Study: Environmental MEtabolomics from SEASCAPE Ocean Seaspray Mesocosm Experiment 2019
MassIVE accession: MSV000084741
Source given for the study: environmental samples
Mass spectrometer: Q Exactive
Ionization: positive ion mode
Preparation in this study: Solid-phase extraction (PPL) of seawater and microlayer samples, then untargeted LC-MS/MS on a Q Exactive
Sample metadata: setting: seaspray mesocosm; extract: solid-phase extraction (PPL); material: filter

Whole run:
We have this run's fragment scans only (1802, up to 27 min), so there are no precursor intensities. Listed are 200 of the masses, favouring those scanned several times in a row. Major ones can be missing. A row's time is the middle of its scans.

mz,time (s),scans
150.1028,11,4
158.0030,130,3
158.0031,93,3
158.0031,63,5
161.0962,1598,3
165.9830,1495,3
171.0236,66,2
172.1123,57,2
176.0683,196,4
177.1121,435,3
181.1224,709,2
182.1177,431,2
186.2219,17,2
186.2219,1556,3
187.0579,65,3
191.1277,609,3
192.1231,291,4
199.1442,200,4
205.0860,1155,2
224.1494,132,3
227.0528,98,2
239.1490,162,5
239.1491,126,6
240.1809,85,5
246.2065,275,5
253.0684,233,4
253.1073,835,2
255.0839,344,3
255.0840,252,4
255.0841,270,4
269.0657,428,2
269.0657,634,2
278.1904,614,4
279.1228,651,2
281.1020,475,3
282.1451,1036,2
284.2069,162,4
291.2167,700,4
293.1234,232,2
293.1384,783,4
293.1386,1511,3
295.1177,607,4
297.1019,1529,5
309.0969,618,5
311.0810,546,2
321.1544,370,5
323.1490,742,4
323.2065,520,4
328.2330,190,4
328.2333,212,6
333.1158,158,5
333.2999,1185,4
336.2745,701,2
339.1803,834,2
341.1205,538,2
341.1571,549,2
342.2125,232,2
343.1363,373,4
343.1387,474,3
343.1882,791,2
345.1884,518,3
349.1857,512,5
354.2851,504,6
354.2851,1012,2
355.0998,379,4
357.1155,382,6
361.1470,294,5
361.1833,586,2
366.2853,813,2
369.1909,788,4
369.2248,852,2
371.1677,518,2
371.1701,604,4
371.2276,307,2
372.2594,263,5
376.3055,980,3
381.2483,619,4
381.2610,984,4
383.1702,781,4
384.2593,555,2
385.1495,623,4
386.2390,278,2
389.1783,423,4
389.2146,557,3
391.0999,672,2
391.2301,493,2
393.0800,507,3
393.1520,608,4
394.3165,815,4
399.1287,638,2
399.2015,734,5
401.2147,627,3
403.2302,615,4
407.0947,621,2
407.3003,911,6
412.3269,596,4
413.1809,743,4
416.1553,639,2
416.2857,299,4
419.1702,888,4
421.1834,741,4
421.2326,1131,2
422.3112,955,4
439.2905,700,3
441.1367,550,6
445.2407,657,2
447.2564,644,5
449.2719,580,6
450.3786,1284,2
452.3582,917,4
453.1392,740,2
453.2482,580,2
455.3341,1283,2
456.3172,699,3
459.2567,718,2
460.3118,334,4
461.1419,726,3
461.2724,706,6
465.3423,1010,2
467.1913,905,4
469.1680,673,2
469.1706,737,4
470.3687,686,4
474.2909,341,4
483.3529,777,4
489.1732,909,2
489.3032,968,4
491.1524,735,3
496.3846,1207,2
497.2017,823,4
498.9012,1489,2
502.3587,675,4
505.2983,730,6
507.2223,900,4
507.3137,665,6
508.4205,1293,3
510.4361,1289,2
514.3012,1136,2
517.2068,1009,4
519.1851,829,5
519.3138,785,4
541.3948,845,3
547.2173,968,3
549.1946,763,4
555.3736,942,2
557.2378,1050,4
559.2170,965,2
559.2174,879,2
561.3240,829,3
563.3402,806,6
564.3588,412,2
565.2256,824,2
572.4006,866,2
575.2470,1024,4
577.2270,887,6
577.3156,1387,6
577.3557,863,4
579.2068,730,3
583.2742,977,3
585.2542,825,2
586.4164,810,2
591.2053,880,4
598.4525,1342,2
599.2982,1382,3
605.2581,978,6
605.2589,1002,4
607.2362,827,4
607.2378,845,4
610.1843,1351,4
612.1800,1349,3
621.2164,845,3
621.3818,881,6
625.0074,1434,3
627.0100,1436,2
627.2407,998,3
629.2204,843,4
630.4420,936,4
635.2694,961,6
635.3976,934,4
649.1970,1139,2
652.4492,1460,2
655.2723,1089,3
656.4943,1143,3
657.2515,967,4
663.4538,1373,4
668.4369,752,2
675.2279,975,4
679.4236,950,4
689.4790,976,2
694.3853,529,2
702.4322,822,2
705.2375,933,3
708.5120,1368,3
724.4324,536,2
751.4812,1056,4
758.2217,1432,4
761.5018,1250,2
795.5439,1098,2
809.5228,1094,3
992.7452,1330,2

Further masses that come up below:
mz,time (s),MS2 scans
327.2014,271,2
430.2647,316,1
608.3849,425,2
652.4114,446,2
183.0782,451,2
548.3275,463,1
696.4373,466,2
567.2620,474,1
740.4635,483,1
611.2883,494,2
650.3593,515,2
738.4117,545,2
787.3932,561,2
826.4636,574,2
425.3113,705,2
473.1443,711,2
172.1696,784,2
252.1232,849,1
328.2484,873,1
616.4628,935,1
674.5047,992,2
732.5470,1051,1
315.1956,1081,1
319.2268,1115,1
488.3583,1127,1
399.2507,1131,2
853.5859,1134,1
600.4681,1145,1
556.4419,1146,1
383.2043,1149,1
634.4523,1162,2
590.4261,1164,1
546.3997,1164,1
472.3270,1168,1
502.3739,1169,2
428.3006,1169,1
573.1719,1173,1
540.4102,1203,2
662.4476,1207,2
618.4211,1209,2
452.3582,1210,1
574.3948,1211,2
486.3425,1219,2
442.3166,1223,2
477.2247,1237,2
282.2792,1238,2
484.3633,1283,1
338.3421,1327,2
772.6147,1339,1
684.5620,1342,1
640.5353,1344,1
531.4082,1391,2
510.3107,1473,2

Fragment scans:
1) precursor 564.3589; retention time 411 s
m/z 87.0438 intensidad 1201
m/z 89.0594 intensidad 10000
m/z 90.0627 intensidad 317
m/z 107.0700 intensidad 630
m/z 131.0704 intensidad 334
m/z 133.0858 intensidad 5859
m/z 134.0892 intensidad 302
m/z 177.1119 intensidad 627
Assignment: Formula C24H50O13, ion [M+NH4]+. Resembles dodecaethylene glycol (C(COCCOCCOCCOCCOCCOCCO)OCCOCCOCCOCCOCCO) but not peak for peak; possibly an isomer.
Peaks: m/z 177.1119 C8H17O4+ | m/z 133.0858 C6H13O3+ | m/z 131.0704 C6H11O3+ | m/z 89.0594 C4H9O2+ | m/z 87.0438 C4H7O2+

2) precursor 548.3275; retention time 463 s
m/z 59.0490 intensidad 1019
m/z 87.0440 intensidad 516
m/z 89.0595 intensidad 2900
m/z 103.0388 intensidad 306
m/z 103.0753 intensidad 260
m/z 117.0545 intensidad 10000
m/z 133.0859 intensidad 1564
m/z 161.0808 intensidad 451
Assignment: Likely COC(=O)COCCOCCOCCOCCOCCOCCOCCOCCOCCOCCO (C23H46O13, [M+NH4]+). Class: Carboxylic acids and derivatives.
Candidates for C23H46O13 [M+NH4]+, with the chance of each: COC(=O)COCCOCCOCCOCCOCCOCCOCCOCCOCCOCCO: 73% | O=C(O)CCOCCOCCOCCOCCOCCOCCOCCOCCOCCOCCO: 4% | not listed: 23%
Peaks: m/z 161.0808 C7H13O4+ | m/z 133.0859 C6H13O3+ (*CCOCCOCCO) | m/z 117.0545 C5H9O3+ | m/z 89.0595 C4H9O2+ (*CCOCCO) | m/z 87.0440 C4H7O2+ | m/z 59.0490 C3H7O+

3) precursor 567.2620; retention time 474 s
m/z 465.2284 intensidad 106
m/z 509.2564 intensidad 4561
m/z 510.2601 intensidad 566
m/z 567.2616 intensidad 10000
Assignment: Tentatively COC(=O)COCCOCCOCCOCCOCCOCCOCCOCCOCCOCC(=O)O (C23H44O14, [M+Na]+).
Candidates for C23H44O14 [M+Na]+, with the chance of each: COC(=O)COCCOCCOCCOCCOCCOCCOCCOCCOCCOCC(=O)O: 51% | not listed: 49%
Peaks: m/z 567.2616 C23H44NaO14+ (precursor) | m/z 509.2564 C21H42NaO12+ (C2H2O2 lost)

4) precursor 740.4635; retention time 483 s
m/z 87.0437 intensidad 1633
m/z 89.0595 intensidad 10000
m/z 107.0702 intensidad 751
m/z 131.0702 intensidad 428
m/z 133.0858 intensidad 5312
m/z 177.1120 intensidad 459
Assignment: Likely HO-PEG16-OH, OCCOCCOCCOCCOCCOCCOCCOCCOCCOCCOCCOCCOCCOCCOCCOCCO (C32H66O17, [M+NH4]+).
Candidates for C32H66O17 [M+NH4]+, with the chance of each: HO-PEG16-OH, OCCOCCOCCOCCOCCOCCOCCOCCOCCOCCOCCOCCOCCOCCOCCOCCO: 84% | not listed: 16%
Peaks: m/z 177.1120 C8H17O4+ (*CCOCCOCCOCCO) | m/z 133.0858 C6H13O3+ (*CCOCCOCCO) | m/z 131.0702 C6H11O3+ | m/z 107.0702 C4H11O3+ (*OCCOCCO) | m/z 89.0595 C4H9O2+ (*CCOCCO) | m/z 87.0437 C4H7O2+

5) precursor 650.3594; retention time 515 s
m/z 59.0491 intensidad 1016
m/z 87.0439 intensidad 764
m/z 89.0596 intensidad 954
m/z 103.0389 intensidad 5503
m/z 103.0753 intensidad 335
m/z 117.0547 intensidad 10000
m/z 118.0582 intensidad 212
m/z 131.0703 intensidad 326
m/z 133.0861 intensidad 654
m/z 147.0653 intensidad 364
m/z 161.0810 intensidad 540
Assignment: Likely COC(=O)COCCOCCOCCOCCOCCOCCOCCOCCOCCOCCOCCOCC(=O)O (C27H52O16, [M+NH4]+).
Candidates for C27H52O16 [M+NH4]+, with the chance of each: COC(=O)COCCOCCOCCOCCOCCOCCOCCOCCOCCOCCOCCOCC(=O)O: 71% | not listed: 29%
Peaks: m/z 161.0810 C7H13O4+ (*CCOCCOCC(=O)OC) | m/z 133.0861 C6H13O3+ | m/z 117.0547 C5H9O3+ (*CCOCC(=O)OC) | m/z 103.0389 C4H7O3+ | m/z 89.0596 C4H9O2+ | m/z 87.0439 C4H7O2+ | m/z 59.0491 C3H7O+

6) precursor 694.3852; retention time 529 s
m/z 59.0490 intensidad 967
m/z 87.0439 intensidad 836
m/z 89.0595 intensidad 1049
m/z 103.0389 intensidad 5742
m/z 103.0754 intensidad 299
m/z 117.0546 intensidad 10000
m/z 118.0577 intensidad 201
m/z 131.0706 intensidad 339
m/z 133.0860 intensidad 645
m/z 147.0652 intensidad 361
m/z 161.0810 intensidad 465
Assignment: Tentatively COC(=O)COCCOCCOCCOCCOCCOCCOCCOCCOCCOCCOCCOCCOCC(=O)O (C29H56O17, [M+NH4]+).
Candidates for C29H56O17 [M+NH4]+, with the chance of each: COC(=O)COCCOCCOCCOCCOCCOCCOCCOCCOCCOCCOCCOCCOCC(=O)O: 62% | not listed: 38%
Peaks: m/z 161.0810 C7H13O4+ | m/z 133.0860 C6H13O3+ | m/z 117.0546 C5H9O3+ | m/z 103.0389 C4H7O3+ | m/z 89.0595 C4H9O2+ | m/z 87.0439 C4H7O2+ | m/z 59.0490 C3H7O+

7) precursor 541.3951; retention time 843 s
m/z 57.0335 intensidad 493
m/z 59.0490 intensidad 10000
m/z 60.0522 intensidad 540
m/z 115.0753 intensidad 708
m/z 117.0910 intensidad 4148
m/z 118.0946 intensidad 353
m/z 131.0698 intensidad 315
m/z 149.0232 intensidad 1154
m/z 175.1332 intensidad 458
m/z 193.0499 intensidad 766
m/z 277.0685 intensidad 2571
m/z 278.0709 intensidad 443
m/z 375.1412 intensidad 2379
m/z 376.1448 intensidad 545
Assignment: [M+H]+ of C27H56O10. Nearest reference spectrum PPG (9), C(OC(C)CO)C(C)OCC(C)OCC(C)OCC(C)OCC(C)OCC(C)OCC(C)OCC(C)O; the fit is partial, so an isomer is as likely.
Peaks: m/z 175.1332 C9H19O3+ | m/z 117.0910 C6H13O2+ | m/z 115.0753 C6H11O2+ | m/z 59.0490 C3H7O+ | m/z 57.0335 C3H5O+

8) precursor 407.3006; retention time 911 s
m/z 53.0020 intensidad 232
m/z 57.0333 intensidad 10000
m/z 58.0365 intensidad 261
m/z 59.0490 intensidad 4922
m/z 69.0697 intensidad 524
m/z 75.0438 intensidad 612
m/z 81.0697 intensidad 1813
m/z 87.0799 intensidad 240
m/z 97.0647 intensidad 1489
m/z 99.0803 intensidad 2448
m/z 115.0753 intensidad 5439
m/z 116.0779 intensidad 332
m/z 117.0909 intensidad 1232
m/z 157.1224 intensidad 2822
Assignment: Tentatively C=CCOCC(C)OCC(C)OCC(C)OCC(C)OCC(C)OCC(C)O (C21H42O7, [M+H]+). Class: Organooxygen compounds.
Candidates for C21H42O7 [M+H]+, with the chance of each: C=CCOCC(C)OCC(C)OCC(C)OCC(C)OCC(C)OCC(C)O: 55% | not listed: 45%
Peaks: m/z 157.1224 C9H17O2+ | m/z 117.0909 C6H13O2+ | m/z 115.0753 C6H11O2+ | m/z 99.0803 C6H11O+ | m/z 97.0647 C6H9O+ | m/z 81.0697 C6H9+ | m/z 75.0438 C3H7O2+ | m/z 69.0697 C5H9+ | m/z 59.0490 C3H7O+ | m/z 57.0333 C3H5O+

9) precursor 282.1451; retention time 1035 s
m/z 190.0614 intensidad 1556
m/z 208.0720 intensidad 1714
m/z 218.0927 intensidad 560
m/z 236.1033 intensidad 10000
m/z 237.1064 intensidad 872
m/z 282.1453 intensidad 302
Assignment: Tentatively CCOC(=O)C(=CNc1cc(C)nn1C)C(=O)OCC (C13H19N3O4, [M+H]+).
Candidates for C13H19N3O4 [M+H]+, with the chance of each: CCOC(=O)C(=CNc1cc(C)nn1C)C(=O)OCC: 52% | CCOC(=O)C(=CNc1ccnn1CC)C(=O)OCC: 6% | CCOC(=O)Nc1cc(NC(=O)OCC)c(C)nc1C: 5% | not listed: 37%
Peaks: m/z 282.1453 C13H20N3O4+ (precursor) | m/z 236.1033 C11H14N3O3+ (C2H6O lost) | m/z 218.0927 C11H12N3O2+ | m/z 208.0720 C9H10N3O3+ (C4H10O lost)

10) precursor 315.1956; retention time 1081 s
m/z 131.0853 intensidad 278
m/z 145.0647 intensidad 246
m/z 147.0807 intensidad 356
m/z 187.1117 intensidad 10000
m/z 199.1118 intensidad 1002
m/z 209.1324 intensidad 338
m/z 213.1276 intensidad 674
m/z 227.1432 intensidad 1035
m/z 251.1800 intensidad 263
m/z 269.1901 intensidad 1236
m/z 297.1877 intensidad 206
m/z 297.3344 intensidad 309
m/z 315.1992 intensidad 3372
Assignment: C20H26O3, seen as [M+H]+. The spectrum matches 1,4a-dimethyl-9-oxo-7-propan-2-yl-3,4,10,10a-tetrahydro-2H-phenanthrene-1-carboxylic acid, CC(C)c1ccc2c(c1)C(=O)CC1C(C)(C(=O)O)CCCC21C (MSI level 2).
Peaks: m/z 269.1901 C19H25O+ (CH2O2 lost) | m/z 251.1800 C19H23+ (CH2O2 + H2O lost) | m/z 227.1432 C16H19O+ (C4H8O2 lost) | m/z 213.1276 C15H17O+ | m/z 209.1324 C16H17+ | m/z 199.1118 C14H15O+ | m/z 187.1117 C13H15O+ | m/z 147.0807 C10H11O+ | m/z 145.0647 C10H9O+ | m/z 131.0853 C10H11+

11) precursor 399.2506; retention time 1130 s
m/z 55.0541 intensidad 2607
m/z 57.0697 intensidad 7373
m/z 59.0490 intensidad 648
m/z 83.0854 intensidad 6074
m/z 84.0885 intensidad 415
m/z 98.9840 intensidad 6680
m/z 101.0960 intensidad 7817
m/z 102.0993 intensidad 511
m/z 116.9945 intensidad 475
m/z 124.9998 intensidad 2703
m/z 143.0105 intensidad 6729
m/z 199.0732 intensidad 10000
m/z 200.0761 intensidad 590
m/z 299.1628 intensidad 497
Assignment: Tri(butoxyethyl)phosphate, C18H39O7P, [M+H]+, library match (level 2). SMILES CCCCOCCOP(=O)(OCCOCCCC)OCCOCCCC.
Peaks: m/z 199.0732 C6H16O5P+ | m/z 143.0105 C2H8O5P+ | m/z 124.9998 C2H6O4P+ | m/z 101.0960 C6H13O+ | m/z 98.9840 H4O4P+ | m/z 83.0854 C6H11+ | m/z 59.0490 C3H7O+ | m/z 57.0697 C4H9+ | m/z 55.0541 C4H7+

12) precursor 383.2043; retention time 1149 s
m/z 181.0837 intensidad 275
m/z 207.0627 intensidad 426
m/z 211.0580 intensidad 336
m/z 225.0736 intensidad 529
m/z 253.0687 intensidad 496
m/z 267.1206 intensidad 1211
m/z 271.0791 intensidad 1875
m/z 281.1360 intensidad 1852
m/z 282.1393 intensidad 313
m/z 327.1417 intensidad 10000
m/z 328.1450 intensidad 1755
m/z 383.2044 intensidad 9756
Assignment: Likely Tributyl citrate, CCCCOC(=O)CC(O)(CC(=O)OCCCC)C(=O)OCCCC (C18H32O7, [M+Na]+).
Candidates for C18H32O7 [M+Na]+, with the chance of each: Tributyl citrate, CCCCOC(=O)CC(O)(CC(=O)OCCCC)C(=O)OCCCC: 86% | tris(2-methylpropyl) 2-hydroxypropane-1,2,3-tricarboxylate, CC(C)COC(=O)CC(O)(CC(=O)OCC(C)C)C(=O)OCC(C)C: 6% | not listed: 8%
Peaks: m/z 383.2044 C18H32NaO7+ (precursor) | m/z 327.1417 C14H24NaO7+ (C4H8 lost) | m/z 281.1360 C13H22NaO5+ | m/z 271.0791 C10H16NaO7+ | m/z 267.1206 C12H20NaO5+ | m/z 253.0687 C10H14NaO6+ | m/z 225.0736 C9H14NaO5+ | m/z 207.0627 C9H12NaO4+

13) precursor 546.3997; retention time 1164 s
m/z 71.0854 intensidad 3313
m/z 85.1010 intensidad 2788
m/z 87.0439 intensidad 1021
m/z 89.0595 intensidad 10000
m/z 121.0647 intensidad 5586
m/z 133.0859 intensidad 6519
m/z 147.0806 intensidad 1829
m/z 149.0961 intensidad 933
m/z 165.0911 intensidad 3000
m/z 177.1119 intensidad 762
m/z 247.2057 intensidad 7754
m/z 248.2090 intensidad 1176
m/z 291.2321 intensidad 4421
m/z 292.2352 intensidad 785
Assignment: Tentatively CCCCCCCCCc1ccc(OCCOCCOCCOCCOCCOCCOCCO)cc1 or a related isomer (C29H52O8, [M+NH4]+).
Candidates for C29H52O8 [M+NH4]+, with the chance of each: CCCCCCCCCc1ccc(OCCOCCOCCOCCOCCOCCOCCO)cc1: 22% | CCCCCCC(C)(C)c1ccc(OCCOCCOCCOCCOCCOCCOCCO)cc1: 18% | not listed: 60%
Peaks: m/z 291.2321 C19H31O2+ | m/z 247.2057 C17H27O+ | m/z 165.0911 C10H13O2+ | m/z 149.0961 C10H13O+ | m/z 147.0806 C10H11O+ | m/z 121.0647 C8H9O+ | m/z 87.0439 C4H7O2+ | m/z 85.1010 C6H13+ | m/z 71.0854 C5H11+

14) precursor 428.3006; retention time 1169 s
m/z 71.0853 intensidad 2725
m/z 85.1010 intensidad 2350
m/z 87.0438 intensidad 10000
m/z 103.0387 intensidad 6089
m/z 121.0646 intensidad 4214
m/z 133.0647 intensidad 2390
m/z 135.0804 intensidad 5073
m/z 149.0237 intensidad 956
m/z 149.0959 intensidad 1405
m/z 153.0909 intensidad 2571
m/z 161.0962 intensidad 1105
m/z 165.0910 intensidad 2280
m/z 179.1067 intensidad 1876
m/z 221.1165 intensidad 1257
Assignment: Tentatively 2-[2-[2-[2-(4-nonylphenoxy)ethoxy]ethoxy]ethoxy]acetic acid, CCCCCCCCCc1ccc(OCCOCCOCCOCC(=O)O)cc1 or a related isomer (C23H38O6, [M+NH4]+).
Candidates for C23H38O6 [M+NH4]+, with the chance of each: 2-[2-[2-[2-(4-nonylphenoxy)ethoxy]ethoxy]ethoxy]acetic acid, CCCCCCCCCc1ccc(OCCOCCOCCOCC(=O)O)cc1: 11% | CCC(C)CCC(CC)c1ccc(OCCOCCOCCOCC(=O)O)cc1: 8% | not listed: 81%
Peaks: m/z 221.1165 C13H17O3+ | m/z 179.1067 C11H15O2+ | m/z 165.0910 C10H13O2+ | m/z 161.0962 C11H13O+ | m/z 153.0909 C9H13O2+ | m/z 149.0959 C10H13O+ | m/z 149.0237 C8H5O3+ | m/z 135.0804 C9H11O+ | m/z 133.0647 C9H9O+ | m/z 121.0646 C8H9O+ | m/z 103.0387 C4H7O3+ | m/z 87.0438 C4H7O2+ | m/z 85.1010 C6H13+ | m/z 71.0853 C5H11+

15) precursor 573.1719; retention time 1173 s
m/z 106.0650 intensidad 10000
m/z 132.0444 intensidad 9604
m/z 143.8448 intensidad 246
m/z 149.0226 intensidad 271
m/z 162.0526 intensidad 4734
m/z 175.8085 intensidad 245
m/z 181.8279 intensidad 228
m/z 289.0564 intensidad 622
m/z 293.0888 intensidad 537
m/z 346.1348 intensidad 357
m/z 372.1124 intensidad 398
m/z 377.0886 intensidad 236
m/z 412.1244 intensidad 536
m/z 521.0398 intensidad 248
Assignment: Tentatively O=C(Nc1ccc(Cc2ccc(NC(=O)Nc3ccccc3C(F)(F)F)cc2)cc1)Nc1ccccc1C(F)(F)F (C29H22F6N4O2, [M+H]+).
Candidates for C29H22F6N4O2 [M+H]+, with the chance of each: O=C(Nc1ccc(Cc2ccc(NC(=O)Nc3ccccc3C(F)(F)F)cc2)cc1)Nc1ccccc1C(F)(F)F: 55% | O=C(Nc1ccc(Cc2ccc(NC(=O)Nc3cccc(C(F)(F)F)c3)cc2)cc1)Nc1cccc(C(F)(F)F)c1: 11% | not listed: 34%
Peaks: m/z 412.1244 C20H16F6N3+ | m/z 162.0526 C7H7F3N+ | m/z 132.0444 C8H6NO+ | m/z 106.0650 C7H8N+

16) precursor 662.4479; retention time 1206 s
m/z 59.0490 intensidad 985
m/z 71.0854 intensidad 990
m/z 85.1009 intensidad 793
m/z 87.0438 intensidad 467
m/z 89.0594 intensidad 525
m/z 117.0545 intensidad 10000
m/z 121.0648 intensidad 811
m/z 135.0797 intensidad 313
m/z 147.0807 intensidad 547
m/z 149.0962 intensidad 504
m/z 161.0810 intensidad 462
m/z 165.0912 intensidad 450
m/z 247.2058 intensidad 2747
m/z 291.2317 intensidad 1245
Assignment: Tentatively CCCCCCCCCc1ccc(OCCOCCOCCOCCOCCOCCOCCOCCOCC(=O)OC)cc1 or a related isomer (C34H60O11, [M+NH4]+).
Candidates for C34H60O11 [M+NH4]+, with the chance of each: CCCCCCCCCc1ccc(OCCOCCOCCOCCOCCOCCOCCOCCOCC(=O)OC)cc1: 40% | CCCCCCCCCc1ccc(OCCOCCOCCOCCOCCOCCOCCOCCOCCC(=O)O)cc1: 5% | CCC(C)(C)CC(C)(C)c1ccc(OCCOCCOCCOCCOCCOCCOCCOCCOCC(=O)OC)cc1 (in silico): 3% | not listed: 52%
Peaks: m/z 291.2317 C19H31O2+ | m/z 247.2058 C17H27O+ | m/z 165.0912 C10H13O2+ | m/z 161.0810 C7H13O4+ | m/z 149.0962 C10H13O+ | m/z 147.0807 C10H11O+ | m/z 121.0648 C8H9O+ | m/z 117.0545 C5H9O3+ | m/z 89.0594 C4H9O2+ | m/z 87.0438 C4H7O2+ | m/z 85.1009 C6H13+ | m/z 71.0854 C5H11+ | m/z 59.0490 C3H7O+

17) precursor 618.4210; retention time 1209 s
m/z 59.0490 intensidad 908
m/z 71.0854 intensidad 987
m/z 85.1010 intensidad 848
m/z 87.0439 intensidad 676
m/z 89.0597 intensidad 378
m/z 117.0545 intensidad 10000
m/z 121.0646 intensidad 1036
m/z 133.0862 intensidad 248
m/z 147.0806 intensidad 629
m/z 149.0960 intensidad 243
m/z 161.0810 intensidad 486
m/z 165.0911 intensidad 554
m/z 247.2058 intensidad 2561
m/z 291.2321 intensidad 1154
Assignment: Tentatively CCCCCCCCCc1ccc(OCCOCCOCCOCCOCCOCCOCCOCC(=O)OC)cc1 or a related isomer (C32H56O10, [M+NH4]+).
Candidates for C32H56O10 [M+NH4]+, with the chance of each: CCCCCCCCCc1ccc(OCCOCCOCCOCCOCCOCCOCCOCC(=O)OC)cc1: 35% | CCCCCCCCCc1ccc(OCCOCCOCCOCCOCCOCCOCCOCCC(=O)O)cc1: 7% | not listed: 58%
Peaks: m/z 291.2321 C19H31O2+ | m/z 247.2058 C17H27O+ | m/z 165.0911 C10H13O2+ | m/z 161.0810 C7H13O4+ | m/z 147.0806 C10H11O+ | m/z 121.0646 C8H9O+ | m/z 117.0545 C5H9O3+ | m/z 87.0439 C4H7O2+ | m/z 85.1010 C6H13+ | m/z 71.0854 C5H11+ | m/z 59.0490 C3H7O+

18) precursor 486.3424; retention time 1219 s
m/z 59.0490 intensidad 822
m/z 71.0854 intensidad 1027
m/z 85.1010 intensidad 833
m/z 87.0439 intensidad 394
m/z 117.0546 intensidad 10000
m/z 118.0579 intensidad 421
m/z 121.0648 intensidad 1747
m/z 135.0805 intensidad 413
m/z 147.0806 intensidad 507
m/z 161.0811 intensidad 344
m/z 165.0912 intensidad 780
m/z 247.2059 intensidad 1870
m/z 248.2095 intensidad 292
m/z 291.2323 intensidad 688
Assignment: Tentatively CCCCCCCCCc1ccc(OCCOCCOCCOCCOCC(=O)OC)cc1 or a related isomer (C26H44O7, [M+NH4]+).
Candidates for C26H44O7 [M+NH4]+, with the chance of each: CCCCCCCCCc1ccc(OCCOCCOCCOCCOCC(=O)OC)cc1: 27% | not listed: 73%
Peaks: m/z 291.2323 C19H31O2+ | m/z 247.2059 C17H27O+ | m/z 165.0912 C10H13O2+ | m/z 147.0806 C10H11O+ | m/z 135.0805 C9H11O+ | m/z 121.0648 C8H9O+ | m/z 117.0546 C5H9O3+ | m/z 85.1010 C6H13+ | m/z 71.0854 C5H11+ | m/z 59.0490 C3H7O+

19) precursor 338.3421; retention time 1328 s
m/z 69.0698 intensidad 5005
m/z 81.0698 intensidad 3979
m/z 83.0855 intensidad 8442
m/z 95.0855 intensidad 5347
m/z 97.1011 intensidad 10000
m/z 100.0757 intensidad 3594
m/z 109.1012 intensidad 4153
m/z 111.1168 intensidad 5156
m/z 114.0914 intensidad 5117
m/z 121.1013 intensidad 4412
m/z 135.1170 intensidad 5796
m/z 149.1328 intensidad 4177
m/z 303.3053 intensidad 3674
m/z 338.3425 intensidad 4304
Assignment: FA 22:1 amide, C22H43NO, [M+H]+ (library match).
Peaks: m/z 338.3425 C22H44NO+ (precursor) | m/z 303.3053 C22H39+ (H2O + NH3 lost) | m/z 149.1328 C11H17+ | m/z 135.1170 C10H15+ | m/z 121.1013 C9H13+ | m/z 114.0914 C6H12NO+ | m/z 111.1168 C8H15+ | m/z 109.1012 C8H13+ | m/z 100.0757 C5H10NO+ | m/z 97.1011 C7H13+ | m/z 95.0855 C7H11+ | m/z 83.0855 C6H11+ | m/z 81.0698 C6H9+ | m/z 69.0698 C5H9+

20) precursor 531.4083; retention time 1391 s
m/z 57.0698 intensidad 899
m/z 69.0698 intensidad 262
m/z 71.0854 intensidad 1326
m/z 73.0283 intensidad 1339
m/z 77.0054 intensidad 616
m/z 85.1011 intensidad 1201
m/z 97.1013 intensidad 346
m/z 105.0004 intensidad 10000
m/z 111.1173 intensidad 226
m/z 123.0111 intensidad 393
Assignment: Likely CCCCCCCCCCCCOC(=O)CCSCCC(=O)OCCCCCCC(O)CCCCC or a close isomer (C30H58O5S, [M+H]+).
Peaks: m/z 105.0004 C3H5O2S+ | m/z 85.1011 C6H13+ | m/z 77.0054 C2H5OS+ | m/z 73.0283 C3H5O2+ | m/z 71.0854 C5H11+ | m/z 57.0698 C4H9+

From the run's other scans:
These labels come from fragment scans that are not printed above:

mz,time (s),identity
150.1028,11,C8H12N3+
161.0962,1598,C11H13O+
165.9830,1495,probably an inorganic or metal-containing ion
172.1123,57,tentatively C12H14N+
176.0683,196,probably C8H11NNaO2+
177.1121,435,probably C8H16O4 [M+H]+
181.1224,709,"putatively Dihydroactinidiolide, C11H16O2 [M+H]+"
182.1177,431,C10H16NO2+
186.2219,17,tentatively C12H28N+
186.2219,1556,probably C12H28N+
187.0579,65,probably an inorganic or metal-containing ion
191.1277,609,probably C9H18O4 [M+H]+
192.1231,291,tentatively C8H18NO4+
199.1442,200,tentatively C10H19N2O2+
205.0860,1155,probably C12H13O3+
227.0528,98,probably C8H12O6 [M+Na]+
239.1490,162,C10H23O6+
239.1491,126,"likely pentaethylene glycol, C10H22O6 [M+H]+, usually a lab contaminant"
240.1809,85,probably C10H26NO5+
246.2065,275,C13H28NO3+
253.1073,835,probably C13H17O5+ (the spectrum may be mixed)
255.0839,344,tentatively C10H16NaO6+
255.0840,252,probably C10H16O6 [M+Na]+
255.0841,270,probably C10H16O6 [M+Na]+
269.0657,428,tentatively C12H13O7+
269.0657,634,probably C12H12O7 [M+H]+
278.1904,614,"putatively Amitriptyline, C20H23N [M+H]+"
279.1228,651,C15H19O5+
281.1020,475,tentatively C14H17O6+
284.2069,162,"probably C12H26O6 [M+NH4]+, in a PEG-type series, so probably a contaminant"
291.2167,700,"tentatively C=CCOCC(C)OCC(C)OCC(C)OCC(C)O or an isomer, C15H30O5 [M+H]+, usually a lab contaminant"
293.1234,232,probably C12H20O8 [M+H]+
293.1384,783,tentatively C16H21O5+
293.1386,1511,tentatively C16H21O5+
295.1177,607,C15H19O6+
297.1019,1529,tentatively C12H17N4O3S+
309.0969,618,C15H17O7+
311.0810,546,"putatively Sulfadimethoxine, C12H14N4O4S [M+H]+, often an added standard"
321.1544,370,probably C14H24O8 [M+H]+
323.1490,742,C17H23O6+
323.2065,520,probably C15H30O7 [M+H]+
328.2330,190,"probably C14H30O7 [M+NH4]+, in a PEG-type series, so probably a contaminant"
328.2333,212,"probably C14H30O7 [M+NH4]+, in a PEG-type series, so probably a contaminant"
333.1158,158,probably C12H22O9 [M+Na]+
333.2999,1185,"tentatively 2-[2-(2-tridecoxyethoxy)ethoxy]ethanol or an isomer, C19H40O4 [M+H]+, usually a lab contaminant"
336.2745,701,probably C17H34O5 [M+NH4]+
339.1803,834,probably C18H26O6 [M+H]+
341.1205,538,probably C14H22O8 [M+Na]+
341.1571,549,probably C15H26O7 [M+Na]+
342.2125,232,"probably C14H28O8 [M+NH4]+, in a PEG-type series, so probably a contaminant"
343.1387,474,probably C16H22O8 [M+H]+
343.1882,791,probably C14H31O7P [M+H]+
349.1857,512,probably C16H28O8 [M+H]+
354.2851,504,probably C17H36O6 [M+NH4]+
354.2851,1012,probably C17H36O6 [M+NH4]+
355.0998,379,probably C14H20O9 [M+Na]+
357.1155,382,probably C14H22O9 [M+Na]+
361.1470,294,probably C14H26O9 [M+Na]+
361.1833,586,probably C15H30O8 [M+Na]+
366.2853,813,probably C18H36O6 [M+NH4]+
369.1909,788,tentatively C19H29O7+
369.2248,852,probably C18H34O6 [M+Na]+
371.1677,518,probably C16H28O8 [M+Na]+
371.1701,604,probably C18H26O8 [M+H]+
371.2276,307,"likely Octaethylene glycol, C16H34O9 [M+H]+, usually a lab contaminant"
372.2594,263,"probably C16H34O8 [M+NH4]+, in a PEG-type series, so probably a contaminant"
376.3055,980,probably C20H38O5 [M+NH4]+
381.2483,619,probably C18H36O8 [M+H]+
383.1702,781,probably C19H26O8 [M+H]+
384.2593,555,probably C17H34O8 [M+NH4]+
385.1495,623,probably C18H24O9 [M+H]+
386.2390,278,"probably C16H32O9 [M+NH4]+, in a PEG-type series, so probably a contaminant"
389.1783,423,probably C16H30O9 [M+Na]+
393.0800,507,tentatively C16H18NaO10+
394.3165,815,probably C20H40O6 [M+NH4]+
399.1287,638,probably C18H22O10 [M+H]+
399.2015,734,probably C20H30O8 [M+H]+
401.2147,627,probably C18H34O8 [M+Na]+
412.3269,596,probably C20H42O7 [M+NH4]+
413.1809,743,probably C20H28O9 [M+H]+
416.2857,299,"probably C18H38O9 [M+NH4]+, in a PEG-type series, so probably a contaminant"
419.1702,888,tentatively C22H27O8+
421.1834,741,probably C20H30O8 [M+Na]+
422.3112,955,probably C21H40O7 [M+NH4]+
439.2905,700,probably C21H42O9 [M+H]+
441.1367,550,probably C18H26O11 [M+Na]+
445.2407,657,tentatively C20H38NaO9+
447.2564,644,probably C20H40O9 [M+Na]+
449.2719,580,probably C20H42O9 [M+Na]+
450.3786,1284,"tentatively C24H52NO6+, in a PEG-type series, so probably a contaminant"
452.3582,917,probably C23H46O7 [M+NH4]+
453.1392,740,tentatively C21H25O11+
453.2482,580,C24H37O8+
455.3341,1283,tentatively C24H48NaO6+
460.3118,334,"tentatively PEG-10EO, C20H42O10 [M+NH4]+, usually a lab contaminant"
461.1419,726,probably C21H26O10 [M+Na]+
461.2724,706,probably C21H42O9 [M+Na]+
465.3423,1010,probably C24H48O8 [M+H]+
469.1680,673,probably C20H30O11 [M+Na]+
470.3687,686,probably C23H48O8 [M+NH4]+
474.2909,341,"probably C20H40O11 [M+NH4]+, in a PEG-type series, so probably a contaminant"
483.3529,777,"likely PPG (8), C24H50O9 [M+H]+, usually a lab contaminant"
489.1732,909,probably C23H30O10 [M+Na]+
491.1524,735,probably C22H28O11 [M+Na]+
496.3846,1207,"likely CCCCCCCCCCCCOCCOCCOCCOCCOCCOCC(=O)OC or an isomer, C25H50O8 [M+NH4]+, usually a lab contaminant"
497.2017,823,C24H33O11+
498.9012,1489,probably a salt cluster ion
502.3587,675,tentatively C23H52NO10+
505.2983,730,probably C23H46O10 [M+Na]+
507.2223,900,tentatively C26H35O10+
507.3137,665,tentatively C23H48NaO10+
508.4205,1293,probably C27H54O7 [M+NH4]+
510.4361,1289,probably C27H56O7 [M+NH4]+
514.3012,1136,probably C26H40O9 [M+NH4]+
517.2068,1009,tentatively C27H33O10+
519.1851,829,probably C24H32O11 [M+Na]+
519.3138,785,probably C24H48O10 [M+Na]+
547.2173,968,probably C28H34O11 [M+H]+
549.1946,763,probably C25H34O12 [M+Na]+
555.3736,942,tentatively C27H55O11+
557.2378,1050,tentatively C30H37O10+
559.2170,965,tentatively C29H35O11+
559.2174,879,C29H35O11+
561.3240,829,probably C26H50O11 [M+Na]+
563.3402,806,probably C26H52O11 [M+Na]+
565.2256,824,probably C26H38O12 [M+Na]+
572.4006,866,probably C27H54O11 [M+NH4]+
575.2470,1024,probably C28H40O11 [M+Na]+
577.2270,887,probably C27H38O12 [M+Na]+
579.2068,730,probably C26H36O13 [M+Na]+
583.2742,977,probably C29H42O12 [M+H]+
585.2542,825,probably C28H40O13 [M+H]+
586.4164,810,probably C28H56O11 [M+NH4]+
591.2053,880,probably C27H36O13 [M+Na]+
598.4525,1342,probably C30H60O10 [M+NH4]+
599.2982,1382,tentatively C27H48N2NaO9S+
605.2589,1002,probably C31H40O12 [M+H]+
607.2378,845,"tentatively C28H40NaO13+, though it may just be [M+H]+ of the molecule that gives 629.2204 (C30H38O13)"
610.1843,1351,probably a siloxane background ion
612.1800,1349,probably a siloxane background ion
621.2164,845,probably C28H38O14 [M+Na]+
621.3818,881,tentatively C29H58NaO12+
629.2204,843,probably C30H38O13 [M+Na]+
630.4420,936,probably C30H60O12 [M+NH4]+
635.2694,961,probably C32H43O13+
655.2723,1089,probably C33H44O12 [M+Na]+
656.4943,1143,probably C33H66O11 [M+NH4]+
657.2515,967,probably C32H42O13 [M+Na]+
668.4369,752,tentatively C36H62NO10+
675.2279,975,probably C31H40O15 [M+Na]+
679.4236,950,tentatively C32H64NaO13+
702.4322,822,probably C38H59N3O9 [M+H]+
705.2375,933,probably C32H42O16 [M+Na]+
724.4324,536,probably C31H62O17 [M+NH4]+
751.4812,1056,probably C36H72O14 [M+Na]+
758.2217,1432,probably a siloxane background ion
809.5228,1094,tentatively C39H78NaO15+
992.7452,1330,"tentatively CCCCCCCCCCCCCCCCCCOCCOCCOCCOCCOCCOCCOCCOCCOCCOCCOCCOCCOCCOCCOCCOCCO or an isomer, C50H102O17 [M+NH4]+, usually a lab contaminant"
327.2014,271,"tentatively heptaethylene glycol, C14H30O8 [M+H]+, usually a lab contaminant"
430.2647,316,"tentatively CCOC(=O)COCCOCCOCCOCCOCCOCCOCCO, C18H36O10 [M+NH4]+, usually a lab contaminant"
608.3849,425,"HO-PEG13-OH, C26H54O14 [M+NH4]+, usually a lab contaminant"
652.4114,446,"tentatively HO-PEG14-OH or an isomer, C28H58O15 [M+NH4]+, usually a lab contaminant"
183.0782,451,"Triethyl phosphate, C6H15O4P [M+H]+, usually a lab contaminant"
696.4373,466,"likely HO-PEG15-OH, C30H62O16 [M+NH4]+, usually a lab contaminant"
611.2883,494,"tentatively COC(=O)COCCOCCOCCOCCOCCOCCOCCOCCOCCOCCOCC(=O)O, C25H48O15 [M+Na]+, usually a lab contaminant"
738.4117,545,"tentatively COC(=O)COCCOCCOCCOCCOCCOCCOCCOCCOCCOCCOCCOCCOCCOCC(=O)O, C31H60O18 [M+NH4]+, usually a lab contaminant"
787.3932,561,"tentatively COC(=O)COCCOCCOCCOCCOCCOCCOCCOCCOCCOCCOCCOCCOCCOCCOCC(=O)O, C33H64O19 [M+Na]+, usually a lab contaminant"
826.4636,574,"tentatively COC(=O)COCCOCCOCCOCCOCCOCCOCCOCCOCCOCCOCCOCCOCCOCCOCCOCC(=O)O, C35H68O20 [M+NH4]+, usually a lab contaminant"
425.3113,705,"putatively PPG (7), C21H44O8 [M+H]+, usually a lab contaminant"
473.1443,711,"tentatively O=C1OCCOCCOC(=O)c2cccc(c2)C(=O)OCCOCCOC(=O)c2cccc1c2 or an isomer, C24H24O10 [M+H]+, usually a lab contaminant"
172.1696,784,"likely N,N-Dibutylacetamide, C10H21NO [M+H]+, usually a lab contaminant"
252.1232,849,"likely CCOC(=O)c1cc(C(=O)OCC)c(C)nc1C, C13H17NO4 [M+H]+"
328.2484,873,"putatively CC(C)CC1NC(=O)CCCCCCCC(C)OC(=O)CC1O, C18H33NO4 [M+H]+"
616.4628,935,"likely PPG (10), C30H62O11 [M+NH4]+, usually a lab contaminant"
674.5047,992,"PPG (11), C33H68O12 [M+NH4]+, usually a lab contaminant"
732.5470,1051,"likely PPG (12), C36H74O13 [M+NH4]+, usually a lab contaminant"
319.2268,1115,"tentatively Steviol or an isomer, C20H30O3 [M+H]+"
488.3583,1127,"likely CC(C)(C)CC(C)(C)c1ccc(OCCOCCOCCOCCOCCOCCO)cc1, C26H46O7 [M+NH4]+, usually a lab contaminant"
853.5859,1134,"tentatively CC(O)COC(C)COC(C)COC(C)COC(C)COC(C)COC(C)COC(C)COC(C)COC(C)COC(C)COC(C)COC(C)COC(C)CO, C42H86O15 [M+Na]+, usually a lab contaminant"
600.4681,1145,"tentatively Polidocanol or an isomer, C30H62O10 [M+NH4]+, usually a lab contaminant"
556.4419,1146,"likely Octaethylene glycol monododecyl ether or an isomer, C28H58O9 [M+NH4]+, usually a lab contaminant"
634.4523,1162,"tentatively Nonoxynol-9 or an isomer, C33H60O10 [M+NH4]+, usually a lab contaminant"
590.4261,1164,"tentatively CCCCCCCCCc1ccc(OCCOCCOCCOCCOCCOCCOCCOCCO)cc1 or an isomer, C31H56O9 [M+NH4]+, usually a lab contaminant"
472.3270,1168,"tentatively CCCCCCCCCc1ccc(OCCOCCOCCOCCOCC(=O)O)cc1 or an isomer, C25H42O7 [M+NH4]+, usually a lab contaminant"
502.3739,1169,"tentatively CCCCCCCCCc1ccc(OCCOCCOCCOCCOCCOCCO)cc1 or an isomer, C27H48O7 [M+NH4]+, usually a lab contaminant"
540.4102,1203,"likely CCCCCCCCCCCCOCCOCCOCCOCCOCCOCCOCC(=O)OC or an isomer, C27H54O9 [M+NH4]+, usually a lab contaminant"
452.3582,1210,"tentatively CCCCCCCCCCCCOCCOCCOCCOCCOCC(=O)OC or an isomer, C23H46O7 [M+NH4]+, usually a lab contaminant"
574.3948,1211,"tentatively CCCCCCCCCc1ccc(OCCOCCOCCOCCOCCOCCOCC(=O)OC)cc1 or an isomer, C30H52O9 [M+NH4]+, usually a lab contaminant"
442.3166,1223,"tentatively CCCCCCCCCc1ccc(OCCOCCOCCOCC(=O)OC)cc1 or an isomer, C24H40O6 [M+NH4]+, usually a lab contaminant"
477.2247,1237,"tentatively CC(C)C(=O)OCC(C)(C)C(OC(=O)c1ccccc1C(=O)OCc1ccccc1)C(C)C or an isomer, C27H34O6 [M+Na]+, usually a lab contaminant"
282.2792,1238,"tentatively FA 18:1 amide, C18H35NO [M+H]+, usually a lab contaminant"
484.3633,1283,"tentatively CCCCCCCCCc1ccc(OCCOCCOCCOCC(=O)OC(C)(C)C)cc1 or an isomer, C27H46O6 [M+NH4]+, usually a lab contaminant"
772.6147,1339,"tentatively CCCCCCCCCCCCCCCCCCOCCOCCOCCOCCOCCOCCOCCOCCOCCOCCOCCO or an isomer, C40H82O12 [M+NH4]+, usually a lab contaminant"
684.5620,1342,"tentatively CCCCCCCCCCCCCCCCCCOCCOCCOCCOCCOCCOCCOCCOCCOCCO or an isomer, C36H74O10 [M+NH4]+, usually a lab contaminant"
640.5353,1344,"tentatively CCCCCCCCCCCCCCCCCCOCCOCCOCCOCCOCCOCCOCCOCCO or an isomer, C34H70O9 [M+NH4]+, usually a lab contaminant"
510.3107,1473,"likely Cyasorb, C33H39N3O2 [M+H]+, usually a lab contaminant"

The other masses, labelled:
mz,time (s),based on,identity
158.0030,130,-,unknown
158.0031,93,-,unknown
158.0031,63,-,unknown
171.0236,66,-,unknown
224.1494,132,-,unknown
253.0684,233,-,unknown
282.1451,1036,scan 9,"tentatively CCOC(=O)C(=CNc1cc(C)nn1C)C(=O)OCC, C13H19N3O4 [M+H]+"
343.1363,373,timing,probably [M+Na]+ of the molecule that gives 321.1544 (C14H24O8)
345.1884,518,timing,probably [M+Na]+ of the molecule that gives 323.2065 (C15H30O7)
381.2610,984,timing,probably [M+Na]+ of the molecule that gives 376.3055 (C20H38O5)
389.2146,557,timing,probably [M+Na]+ of the molecule that gives 384.2593 (C17H34O8)
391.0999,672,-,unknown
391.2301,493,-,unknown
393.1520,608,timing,probably [M+Na]+ of the molecule that gives 371.1701 (C18H26O8)
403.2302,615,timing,probably [M+Na]+ of the molecule that gives 381.2483 (C18H36O8)
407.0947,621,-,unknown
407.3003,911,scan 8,"tentatively C=CCOCC(C)OCC(C)OCC(C)OCC(C)OCC(C)OCC(C)O, C21H42O7 [M+H]+, usually a lab contaminant"
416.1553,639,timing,probably [M+NH4]+ of the molecule that gives 399.1287 (C18H22O10)
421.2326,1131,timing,"probably [M+Na]+ of the molecule that gives 399.2507 (putatively Tri(butoxyethyl)phosphate), usually a lab contaminant"
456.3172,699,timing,probably [M+NH4]+ of the molecule that gives 439.2905 (C21H42O9)
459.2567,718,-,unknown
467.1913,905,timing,probably [M+H]+ of the molecule that gives 489.1732 (C23H30O10)
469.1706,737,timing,probably [M+H]+ of the molecule that gives 491.1524 (C22H28O11)
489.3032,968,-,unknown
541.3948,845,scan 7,"tentatively PPG (9) or an isomer, C27H56O10 [M+H]+, usually a lab contaminant"
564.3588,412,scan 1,"tentatively dodecaethylene glycol or an isomer, C24H50O13 [M+NH4]+, usually a lab contaminant"
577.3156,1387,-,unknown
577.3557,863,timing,probably [M+Na]+ of the molecule that gives 572.4006 (C27H54O11)
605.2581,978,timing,probably [M+Na]+ of the molecule that gives 583.2742 (C29H42O12)
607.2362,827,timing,probably [M+Na]+ of the molecule that gives 585.2542 (C28H40O13)
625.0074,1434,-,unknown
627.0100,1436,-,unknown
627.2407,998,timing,probably [M+Na]+ of the molecule that gives 605.2589 (C31H40O12)
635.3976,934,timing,probably [M+Na]+ of the molecule that gives 630.4420 (C30H60O12)
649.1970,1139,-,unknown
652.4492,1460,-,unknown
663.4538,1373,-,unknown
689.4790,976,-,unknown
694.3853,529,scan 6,"tentatively COC(=O)COCCOCCOCCOCCOCCOCCOCCOCCOCCOCCOCCOCCOCC(=O)O, C29H56O17 [M+NH4]+, usually a lab contaminant"
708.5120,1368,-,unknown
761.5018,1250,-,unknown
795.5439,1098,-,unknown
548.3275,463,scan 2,"likely COC(=O)COCCOCCOCCOCCOCCOCCOCCOCCOCCOCCO, C23H46O13 [M+NH4]+, usually a lab contaminant"
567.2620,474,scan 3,"tentatively COC(=O)COCCOCCOCCOCCOCCOCCOCCOCCOCCOCC(=O)O, C23H44O14 [M+Na]+, usually a lab contaminant"
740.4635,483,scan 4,"likely HO-PEG16-OH, C32H66O17 [M+NH4]+, usually a lab contaminant"
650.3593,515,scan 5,"likely COC(=O)COCCOCCOCCOCCOCCOCCOCCOCCOCCOCCOCCOCC(=O)O, C27H52O16 [M+NH4]+, usually a lab contaminant"
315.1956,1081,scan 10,"putatively 1,4a-dimethyl-9-oxo-7-propan-2-yl-3,4,10,10a-tetrahydro-2H-phenanthrene-1-carboxylic acid, C20H26O3 [M+H]+"
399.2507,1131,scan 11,"putatively Tri(butoxyethyl)phosphate, C18H39O7P [M+H]+, usually a lab contaminant"
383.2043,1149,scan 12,"likely Tributyl citrate, C18H32O7 [M+Na]+, usually a lab contaminant"
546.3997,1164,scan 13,"tentatively CCCCCCCCCc1ccc(OCCOCCOCCOCCOCCOCCOCCO)cc1 or an isomer, C29H52O8 [M+NH4]+, usually a lab contaminant"
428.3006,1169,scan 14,"tentatively 2-[2-[2-[2-(4-nonylphenoxy)ethoxy]ethoxy]ethoxy]acetic acid or an isomer, C23H38O6 [M+NH4]+, usually a lab contaminant"
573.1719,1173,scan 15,"tentatively O=C(Nc1ccc(Cc2ccc(NC(=O)Nc3ccccc3C(F)(F)F)cc2)cc1)Nc1ccccc1C(F)(F)F, C29H22F6N4O2 [M+H]+"
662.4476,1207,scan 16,"tentatively CCCCCCCCCc1ccc(OCCOCCOCCOCCOCCOCCOCCOCCOCC(=O)OC)cc1 or an isomer, C34H60O11 [M+NH4]+, usually a lab contaminant"
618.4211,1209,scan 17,"tentatively CCCCCCCCCc1ccc(OCCOCCOCCOCCOCCOCCOCCOCC(=O)OC)cc1 or an isomer, C32H56O10 [M+NH4]+, usually a lab contaminant"
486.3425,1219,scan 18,"tentatively CCCCCCCCCc1ccc(OCCOCCOCCOCCOCC(=O)OC)cc1 or an isomer, C26H44O7 [M+NH4]+, usually a lab contaminant"
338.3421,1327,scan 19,"putatively FA 22:1 amide, C22H43NO [M+H]+, usually a lab contaminant"
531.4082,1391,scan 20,"likely CCCCCCCCCCCCOC(=O)CCSCCC(=O)OCCCCCCC(O)CCCCC or an isomer, C30H58O5S [M+H]+, usually a lab contaminant"

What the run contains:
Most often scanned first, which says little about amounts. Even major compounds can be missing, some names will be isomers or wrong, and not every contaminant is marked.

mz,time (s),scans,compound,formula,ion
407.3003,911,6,"tentatively C=CCOCC(C)OCC(C)OCC(C)OCC(C)OCC(C)OCC(C)O, usually a lab contaminant",C21H42O7,[M+H]+
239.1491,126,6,"likely pentaethylene glycol, usually a lab contaminant",C10H22O6,[M+H]+
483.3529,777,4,"likely PPG (8), usually a lab contaminant",C24H50O9,[M+H]+
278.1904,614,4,putatively Amitriptyline,C20H23N,[M+H]+
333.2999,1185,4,"tentatively 2-[2-(2-tridecoxyethoxy)ethoxy]ethanol or an isomer, usually a lab contaminant",C19H40O4,[M+H]+
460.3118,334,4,"tentatively PEG-10EO, usually a lab contaminant",C20H42O10,[M+NH4]+
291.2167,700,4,"tentatively C=CCOCC(C)OCC(C)OCC(C)OCC(C)O or an isomer, usually a lab contaminant",C15H30O5,[M+H]+
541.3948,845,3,"tentatively PPG (9) or an isomer, usually a lab contaminant",C27H56O10,[M+H]+
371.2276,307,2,"likely Octaethylene glycol, usually a lab contaminant",C16H34O9,[M+H]+
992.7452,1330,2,"tentatively CCCCCCCCCCCCCCCCCCOCCOCCOCCOCCOCCOCCOCCOCCOCCOCCOCCOCCOCCOCCOCCOCCO or an isomer, usually a lab contaminant",C50H102O17,[M+NH4]+
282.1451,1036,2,tentatively CCOC(=O)C(=CNc1cc(C)nn1C)C(=O)OCC,C13H19N3O4,[M+H]+
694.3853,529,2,"tentatively COC(=O)COCCOCCOCCOCCOCCOCCOCCOCCOCCOCCOCCOCCOCC(=O)O, usually a lab contaminant",C29H56O17,[M+NH4]+
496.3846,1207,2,"likely CCCCCCCCCCCCOCCOCCOCCOCCOCCOCC(=O)OC or an isomer, usually a lab contaminant",C25H50O8,[M+NH4]+
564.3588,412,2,"tentatively dodecaethylene glycol or an isomer, usually a lab contaminant",C24H50O13,[M+NH4]+
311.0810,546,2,"putatively Sulfadimethoxine, often an added standard",C12H14N4O4S,[M+H]+
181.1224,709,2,putatively Dihydroactinidiolide,C11H16O2,[M+H]+
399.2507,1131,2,"putatively Tri(butoxyethyl)phosphate, usually a lab contaminant",C18H39O7P,[M+H]+
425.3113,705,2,"putatively PPG (7), usually a lab contaminant",C21H44O8,[M+H]+
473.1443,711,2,"tentatively O=C1OCCOCCOC(=O)c2cccc(c2)C(=O)OCCOCCOC(=O)c2cccc1c2 or an isomer, usually a lab contaminant",C24H24O10,[M+H]+
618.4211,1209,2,"tentatively CCCCCCCCCc1ccc(OCCOCCOCCOCCOCCOCCOCCOCC(=O)OC)cc1 or an isomer, usually a lab contaminant",C32H56O10,[M+NH4]+
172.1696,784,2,"likely N,N-Dibutylacetamide, usually a lab contaminant",C10H21NO,[M+H]+
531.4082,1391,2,"likely CCCCCCCCCCCCOC(=O)CCSCCC(=O)OCCCCCCC(O)CCCCC or an isomer, usually a lab contaminant",C30H58O5S,[M+H]+
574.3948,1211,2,"tentatively CCCCCCCCCc1ccc(OCCOCCOCCOCCOCCOCCOCC(=O)OC)cc1 or an isomer, usually a lab contaminant",C30H52O9,[M+NH4]+
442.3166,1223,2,"tentatively CCCCCCCCCc1ccc(OCCOCCOCCOCC(=O)OC)cc1 or an isomer, usually a lab contaminant",C24H40O6,[M+NH4]+
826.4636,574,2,"tentatively COC(=O)COCCOCCOCCOCCOCCOCCOCCOCCOCCOCCOCCOCCOCCOCCOCCOCC(=O)O, usually a lab contaminant",C35H68O20,[M+NH4]+
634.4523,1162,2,"tentatively Nonoxynol-9 or an isomer, usually a lab contaminant",C33H60O10,[M+NH4]+
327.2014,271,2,"tentatively heptaethylene glycol, usually a lab contaminant",C14H30O8,[M+H]+
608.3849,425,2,"HO-PEG13-OH, usually a lab contaminant",C26H54O14,[M+NH4]+
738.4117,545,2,"tentatively COC(=O)COCCOCCOCCOCCOCCOCCOCCOCCOCCOCCOCCOCCOCCOCC(=O)O, usually a lab contaminant",C31H60O18,[M+NH4]+
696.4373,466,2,"likely HO-PEG15-OH, usually a lab contaminant",C30H62O16,[M+NH4]+
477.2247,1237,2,"tentatively CC(C)C(=O)OCC(C)(C)C(OC(=O)c1ccccc1C(=O)OCc1ccccc1)C(C)C or an isomer, usually a lab contaminant",C27H34O6,[M+Na]+
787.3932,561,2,"tentatively COC(=O)COCCOCCOCCOCCOCCOCCOCCOCCOCCOCCOCCOCCOCCOCCOCC(=O)O, usually a lab contaminant",C33H64O19,[M+Na]+
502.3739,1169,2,"tentatively CCCCCCCCCc1ccc(OCCOCCOCCOCCOCCOCCO)cc1 or an isomer, usually a lab contaminant",C27H48O7,[M+NH4]+
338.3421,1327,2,"putatively FA 22:1 amide, usually a lab contaminant",C22H43NO,[M+H]+
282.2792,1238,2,"tentatively FA 18:1 amide, usually a lab contaminant",C18H35NO,[M+H]+
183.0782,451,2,"Triethyl phosphate, usually a lab contaminant",C6H15O4P,[M+H]+
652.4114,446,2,"tentatively HO-PEG14-OH or an isomer, usually a lab contaminant",C28H58O15,[M+NH4]+
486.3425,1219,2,"tentatively CCCCCCCCCc1ccc(OCCOCCOCCOCCOCC(=O)OC)cc1 or an isomer, usually a lab contaminant",C26H44O7,[M+NH4]+
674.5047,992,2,"PPG (11), usually a lab contaminant",C33H68O12,[M+NH4]+
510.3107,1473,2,"likely Cyasorb, usually a lab contaminant",C33H39N3O2,[M+H]+
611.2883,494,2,"tentatively COC(=O)COCCOCCOCCOCCOCCOCCOCCOCCOCCOCCOCC(=O)O, usually a lab contaminant",C25H48O15,[M+Na]+
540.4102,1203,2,"likely CCCCCCCCCCCCOCCOCCOCCOCCOCCOCCOCC(=O)OC or an isomer, usually a lab contaminant",C27H54O9,[M+NH4]+
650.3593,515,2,"likely COC(=O)COCCOCCOCCOCCOCCOCCOCCOCCOCCOCCOCCOCC(=O)O, usually a lab contaminant",C27H52O16,[M+NH4]+
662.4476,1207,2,"tentatively CCCCCCCCCc1ccc(OCCOCCOCCOCCOCCOCCOCCOCCOCC(=O)OC)cc1 or an isomer, usually a lab contaminant",C34H60O11,[M+NH4]+
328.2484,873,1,putatively CC(C)CC1NC(=O)CCCCCCCC(C)OC(=O)CC1O,C18H33NO4,[M+H]+
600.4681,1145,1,"tentatively Polidocanol or an isomer, usually a lab contaminant",C30H62O10,[M+NH4]+
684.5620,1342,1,"tentatively CCCCCCCCCCCCCCCCCCOCCOCCOCCOCCOCCOCCOCCOCCOCCO or an isomer, usually a lab contaminant",C36H74O10,[M+NH4]+
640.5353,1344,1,"tentatively CCCCCCCCCCCCCCCCCCOCCOCCOCCOCCOCCOCCOCCOCCO or an isomer, usually a lab contaminant",C34H70O9,[M+NH4]+
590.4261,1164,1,"tentatively CCCCCCCCCc1ccc(OCCOCCOCCOCCOCCOCCOCCOCCO)cc1 or an isomer, usually a lab contaminant",C31H56O9,[M+NH4]+
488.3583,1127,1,"likely CC(C)(C)CC(C)(C)c1ccc(OCCOCCOCCOCCOCCOCCO)cc1, usually a lab contaminant",C26H46O7,[M+NH4]+
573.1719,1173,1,tentatively O=C(Nc1ccc(Cc2ccc(NC(=O)Nc3ccccc3C(F)(F)F)cc2)cc1)Nc1ccccc1C(F)(F)F,C29H22F6N4O2,[M+H]+
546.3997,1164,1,"tentatively CCCCCCCCCc1ccc(OCCOCCOCCOCCOCCOCCOCCO)cc1 or an isomer, usually a lab contaminant",C29H52O8,[M+NH4]+
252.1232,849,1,likely CCOC(=O)c1cc(C(=O)OCC)c(C)nc1C,C13H17NO4,[M+H]+
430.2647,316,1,"tentatively CCOC(=O)COCCOCCOCCOCCOCCOCCOCCO, usually a lab contaminant",C18H36O10,[M+NH4]+
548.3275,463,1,"likely COC(=O)COCCOCCOCCOCCOCCOCCOCCOCCOCCOCCO, usually a lab contaminant",C23H46O13,[M+NH4]+
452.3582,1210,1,"tentatively CCCCCCCCCCCCOCCOCCOCCOCCOCC(=O)OC or an isomer, usually a lab contaminant",C23H46O7,[M+NH4]+
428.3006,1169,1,"tentatively 2-[2-[2-[2-(4-nonylphenoxy)ethoxy]ethoxy]ethoxy]acetic acid or an isomer, usually a lab contaminant",C23H38O6,[M+NH4]+
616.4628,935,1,"likely PPG (10), usually a lab contaminant",C30H62O11,[M+NH4]+
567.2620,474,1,"tentatively COC(=O)COCCOCCOCCOCCOCCOCCOCCOCCOCCOCC(=O)O, usually a lab contaminant",C23H44O14,[M+Na]+
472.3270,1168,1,"tentatively CCCCCCCCCc1ccc(OCCOCCOCCOCCOCC(=O)O)cc1 or an isomer, usually a lab contaminant",C25H42O7,[M+NH4]+
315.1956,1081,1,"putatively 1,4a-dimethyl-9-oxo-7-propan-2-yl-3,4,10,10a-tetrahydro-2H-phenanthrene-1-carboxylic acid",C20H26O3,[M+H]+
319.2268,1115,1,tentatively Steviol or an isomer,C20H30O3,[M+H]+
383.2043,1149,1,"likely Tributyl citrate, usually a lab contaminant",C18H32O7,[M+Na]+
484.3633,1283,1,"tentatively CCCCCCCCCc1ccc(OCCOCCOCCOCC(=O)OC(C)(C)C)cc1 or an isomer, usually a lab contaminant",C27H46O6,[M+NH4]+
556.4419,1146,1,"likely Octaethylene glycol monododecyl ether or an isomer, usually a lab contaminant",C28H58O9,[M+NH4]+
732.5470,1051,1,"likely PPG (12), usually a lab contaminant",C36H74O13,[M+NH4]+
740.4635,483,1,"likely HO-PEG16-OH, usually a lab contaminant",C32H66O17,[M+NH4]+
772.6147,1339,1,"tentatively CCCCCCCCCCCCCCCCCCOCCOCCOCCOCCOCCOCCOCCOCCOCCOCCOCCO or an isomer, usually a lab contaminant",C40H82O12,[M+NH4]+
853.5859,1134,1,"tentatively CC(O)COC(C)COC(C)COC(C)COC(C)COC(C)COC(C)COC(C)COC(C)COC(C)COC(C)COC(C)COC(C)COC(C)CO, usually a lab contaminant",C42H86O15,[M+Na]+